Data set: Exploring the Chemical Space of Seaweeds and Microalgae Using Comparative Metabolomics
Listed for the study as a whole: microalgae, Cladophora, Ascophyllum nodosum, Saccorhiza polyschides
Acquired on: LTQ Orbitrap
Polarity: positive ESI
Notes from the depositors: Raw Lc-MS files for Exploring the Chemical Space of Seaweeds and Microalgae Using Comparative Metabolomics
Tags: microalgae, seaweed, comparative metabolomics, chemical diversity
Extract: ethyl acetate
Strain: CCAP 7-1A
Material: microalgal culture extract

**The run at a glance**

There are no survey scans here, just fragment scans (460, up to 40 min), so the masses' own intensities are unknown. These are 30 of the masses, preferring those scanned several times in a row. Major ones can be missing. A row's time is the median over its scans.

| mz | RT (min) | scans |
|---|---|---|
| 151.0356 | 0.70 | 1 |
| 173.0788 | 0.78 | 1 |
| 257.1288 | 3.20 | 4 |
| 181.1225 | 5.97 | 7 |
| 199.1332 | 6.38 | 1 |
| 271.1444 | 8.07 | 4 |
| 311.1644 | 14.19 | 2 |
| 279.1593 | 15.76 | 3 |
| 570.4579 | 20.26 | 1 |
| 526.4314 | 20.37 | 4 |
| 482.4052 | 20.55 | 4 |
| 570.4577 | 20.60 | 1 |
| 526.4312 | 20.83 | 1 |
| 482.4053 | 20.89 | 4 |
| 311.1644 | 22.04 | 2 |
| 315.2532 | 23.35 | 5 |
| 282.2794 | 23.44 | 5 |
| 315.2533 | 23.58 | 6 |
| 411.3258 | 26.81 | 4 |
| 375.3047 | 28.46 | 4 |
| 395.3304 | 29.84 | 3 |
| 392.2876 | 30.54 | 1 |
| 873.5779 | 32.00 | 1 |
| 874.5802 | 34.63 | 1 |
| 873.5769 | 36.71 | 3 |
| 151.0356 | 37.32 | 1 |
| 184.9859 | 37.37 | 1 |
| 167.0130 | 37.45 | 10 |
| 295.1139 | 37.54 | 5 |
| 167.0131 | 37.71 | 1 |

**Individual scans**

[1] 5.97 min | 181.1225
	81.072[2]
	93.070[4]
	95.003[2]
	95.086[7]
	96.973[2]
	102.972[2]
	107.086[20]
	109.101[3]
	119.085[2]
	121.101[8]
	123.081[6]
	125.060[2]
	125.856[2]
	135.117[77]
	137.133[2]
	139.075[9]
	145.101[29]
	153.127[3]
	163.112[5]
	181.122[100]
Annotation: Neutral formula C11H16O2 ([M+H]+); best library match Dihydroactinidiolide, SMILES CC1(C)CCCC2(C)OC(=O)C=C12.
Annotated peaks: 181.122 = precursor; 163.112 = C11H15O+ (loss of H2O); 153.127 = C10H17O+ (loss of CO); 145.101 = C11H13+ (loss of 2 H2O); 139.075 = C8H11O2+ (loss of C3H6); 137.133 = C10H17+ (loss of CO2); 135.117 = C10H15+ (loss of CH2O2); 125.060 = C7H9O2+ (loss of C4H8); 123.081 = C8H11O+ (loss of C3H6O); 121.101 = C9H13+ (loss of C2H4O2); 119.085 = C9H11+ (loss of C2H6O2); 109.101 = C8H13+ (loss of C3H4O2); 107.086 = C8H11+ (loss of C3H6O2); 95.086 = C7H11+ (loss of C4H6O2); 93.070 = C7H9+ (loss of C4H8O2)

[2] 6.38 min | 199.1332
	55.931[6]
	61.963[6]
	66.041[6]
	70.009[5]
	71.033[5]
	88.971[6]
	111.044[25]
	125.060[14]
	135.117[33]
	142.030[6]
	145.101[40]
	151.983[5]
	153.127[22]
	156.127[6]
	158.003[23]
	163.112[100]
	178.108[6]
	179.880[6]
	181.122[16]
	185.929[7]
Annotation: C11H19O3+; most likely C11H18O3 as [M+H]+. No structure assigned. Confidence 0.94.
Annotated peaks: 181.122 = C11H17O2+ (loss of H2O); 163.112 = C11H15O+ (loss of 2 H2O); 153.127 = C10H17O+ (loss of CH2O2); 145.101 = C11H13+ (loss of 3 H2O); 135.117 = C10H15+ (loss of CH2O2 + H2O); 125.060 = C7H9O2+ (loss of C4H10O); 111.044 = C6H7O2+ (loss of C5H12O)
Chance of each structure for C11H18O3 [M+H]+: CC1=C(CCCCC(C)O)COC1=O (in silico) (12%); 4-[(1S)-1-hydroxyhexyl]-3-methylideneoxolan-2-one, C=C1C(=O)OCC1C(O)CCCCC (4%); Alkyldihydropyrone A, CC1=C(O)CC(CCC(C)C)OC1=O (3%); none of these (81%)

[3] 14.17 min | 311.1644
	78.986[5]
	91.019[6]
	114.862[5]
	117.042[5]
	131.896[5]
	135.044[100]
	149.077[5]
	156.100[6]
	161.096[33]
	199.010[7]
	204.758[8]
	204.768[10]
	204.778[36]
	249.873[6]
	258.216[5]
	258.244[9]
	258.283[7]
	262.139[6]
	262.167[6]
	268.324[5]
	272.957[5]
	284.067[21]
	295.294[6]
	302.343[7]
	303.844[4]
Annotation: [M+H]+ of C20H22O3; best candidate, uncertain: Avobenzone, COc1ccc(C(=O)CC(=O)c2ccc(C(C)(C)C)cc2)cc1. Confidence 0.57. Likely class: Linear 1,3-diarylpropanoids.
Annotated peaks: 161.096 = C11H13O+; 135.044 = C8H7O2+
Chance of each structure for C20H22O3 [M+H]+: Avobenzone, COc1ccc(C(=O)CC(=O)c2ccc(C(C)(C)C)cc2)cc1 (57%); none of these (43%)

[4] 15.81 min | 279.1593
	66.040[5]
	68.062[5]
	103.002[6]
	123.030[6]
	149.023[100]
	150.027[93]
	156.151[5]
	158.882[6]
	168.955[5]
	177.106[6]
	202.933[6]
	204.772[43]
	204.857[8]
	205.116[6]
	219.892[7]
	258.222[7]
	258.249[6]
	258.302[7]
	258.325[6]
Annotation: C16H23O4+; most likely C16H22O4 as [M+H]+. No structure assigned. Some main peaks are unassigned, so the spectrum may be mixed.

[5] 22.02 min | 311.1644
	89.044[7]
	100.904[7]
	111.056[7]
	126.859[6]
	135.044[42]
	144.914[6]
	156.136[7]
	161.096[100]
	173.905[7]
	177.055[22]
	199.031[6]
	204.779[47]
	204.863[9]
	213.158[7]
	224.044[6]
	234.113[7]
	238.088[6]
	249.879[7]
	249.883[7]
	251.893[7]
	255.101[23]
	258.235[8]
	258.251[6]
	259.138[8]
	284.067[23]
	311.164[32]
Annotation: [M+H]+ of C20H22O3; best candidate, uncertain: Avobenzone, COc1ccc(C(=O)CC(=O)c2ccc(C(C)(C)C)cc2)cc1. Confidence 0.61. Likely class: Linear 1,3-diarylpropanoids.
Annotated peaks: 311.164 = precursor; 255.101 = C16H15O3+ (loss of C4H8); 177.055 = C10H9O3+; 161.096 = C11H13O+; 135.044 = C8H7O2+
Chance of each structure for C20H22O3 [M+H]+: Avobenzone, COc1ccc(C(=O)CC(=O)c2ccc(C(C)(C)C)cc2)cc1 (61%); none of these (39%)

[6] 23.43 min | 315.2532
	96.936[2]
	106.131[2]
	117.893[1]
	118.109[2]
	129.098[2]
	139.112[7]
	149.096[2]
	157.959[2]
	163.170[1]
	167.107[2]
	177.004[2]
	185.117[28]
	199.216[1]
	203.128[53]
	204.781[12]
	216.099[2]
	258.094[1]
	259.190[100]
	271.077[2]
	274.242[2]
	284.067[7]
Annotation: [M+H]+ of C18H34O4. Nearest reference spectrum Dibutyl sebacate, CCCCOC(=O)CCCCCCCCC(=O)OCCCC; the fit is partial, so an isomer is as likely.
Annotated peaks: 259.190 = C14H27O4+ (loss of C4H8); 203.128 = C10H19O4+; 185.117 = C10H17O3+; 167.107 = C10H15O2+; 149.096 = C10H13O+; 139.112 = C9H15O+

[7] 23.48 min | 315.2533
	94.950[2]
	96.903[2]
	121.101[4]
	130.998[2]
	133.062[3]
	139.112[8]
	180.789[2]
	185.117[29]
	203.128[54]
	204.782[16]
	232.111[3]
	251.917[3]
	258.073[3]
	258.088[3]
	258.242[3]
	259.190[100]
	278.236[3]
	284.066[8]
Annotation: [M+H]+ of C18H34O4, probably Dibutyl sebacate, CCCCOC(=O)CCCCCCCCC(=O)OCCCC. Confidence 0.84. Likely class: Fatty Acyls.
Annotated peaks: 259.190 = C14H27O4+ (piece *OC(=O)CCCCCCCCC(=O)OCCCC); 203.128 = C10H19O4+; 185.117 = C10H17O3+; 139.112 = C9H15O+
Chance of each structure for C18H34O4 [M+H]+: Dibutyl sebacate, CCCCOC(=O)CCCCCCCCC(=O)OCCCC (84%); none of these (16%)

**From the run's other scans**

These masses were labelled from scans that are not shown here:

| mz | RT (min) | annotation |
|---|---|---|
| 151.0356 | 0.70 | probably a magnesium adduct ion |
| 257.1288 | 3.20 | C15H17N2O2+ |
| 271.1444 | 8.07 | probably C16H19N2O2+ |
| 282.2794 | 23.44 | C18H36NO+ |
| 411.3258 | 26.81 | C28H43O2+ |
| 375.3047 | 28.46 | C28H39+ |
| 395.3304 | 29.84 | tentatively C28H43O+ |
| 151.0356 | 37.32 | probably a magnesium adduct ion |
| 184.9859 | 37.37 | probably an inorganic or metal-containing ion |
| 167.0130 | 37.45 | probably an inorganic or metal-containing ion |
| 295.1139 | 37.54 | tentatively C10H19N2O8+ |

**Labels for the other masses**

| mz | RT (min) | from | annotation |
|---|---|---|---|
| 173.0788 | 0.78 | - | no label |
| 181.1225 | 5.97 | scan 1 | putatively Dihydroactinidiolide, C11H16O2 [M+H]+ |
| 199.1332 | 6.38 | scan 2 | probably C11H18O3 [M+H]+ |
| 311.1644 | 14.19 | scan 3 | tentatively Avobenzone, C20H22O3 [M+H]+ |
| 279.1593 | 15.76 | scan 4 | probably C16H22O4 [M+H]+ (the spectrum may be mixed) |
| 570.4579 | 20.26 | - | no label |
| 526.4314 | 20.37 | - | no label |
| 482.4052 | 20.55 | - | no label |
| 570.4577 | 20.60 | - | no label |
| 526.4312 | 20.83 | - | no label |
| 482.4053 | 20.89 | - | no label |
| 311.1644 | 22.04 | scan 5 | tentatively Avobenzone, C20H22O3 [M+H]+ |
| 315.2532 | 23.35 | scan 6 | tentatively Dibutyl sebacate or an isomer, C18H34O4 [M+H]+, usually a lab contaminant |
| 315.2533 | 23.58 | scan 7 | likely Dibutyl sebacate, C18H34O4 [M+H]+, usually a lab contaminant |
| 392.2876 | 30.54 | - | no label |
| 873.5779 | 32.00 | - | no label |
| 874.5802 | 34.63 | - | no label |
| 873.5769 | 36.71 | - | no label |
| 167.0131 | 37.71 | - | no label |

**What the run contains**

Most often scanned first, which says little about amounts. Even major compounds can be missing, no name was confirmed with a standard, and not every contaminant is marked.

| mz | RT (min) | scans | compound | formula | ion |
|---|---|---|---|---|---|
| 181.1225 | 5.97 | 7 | putatively Dihydroactinidiolide | C11H16O2 | [M+H]+ |
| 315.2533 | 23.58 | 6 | likely Dibutyl sebacate, usually a lab contaminant | C18H34O4 | [M+H]+ |
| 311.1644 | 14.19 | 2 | tentatively Avobenzone | C20H22O3 | [M+H]+ |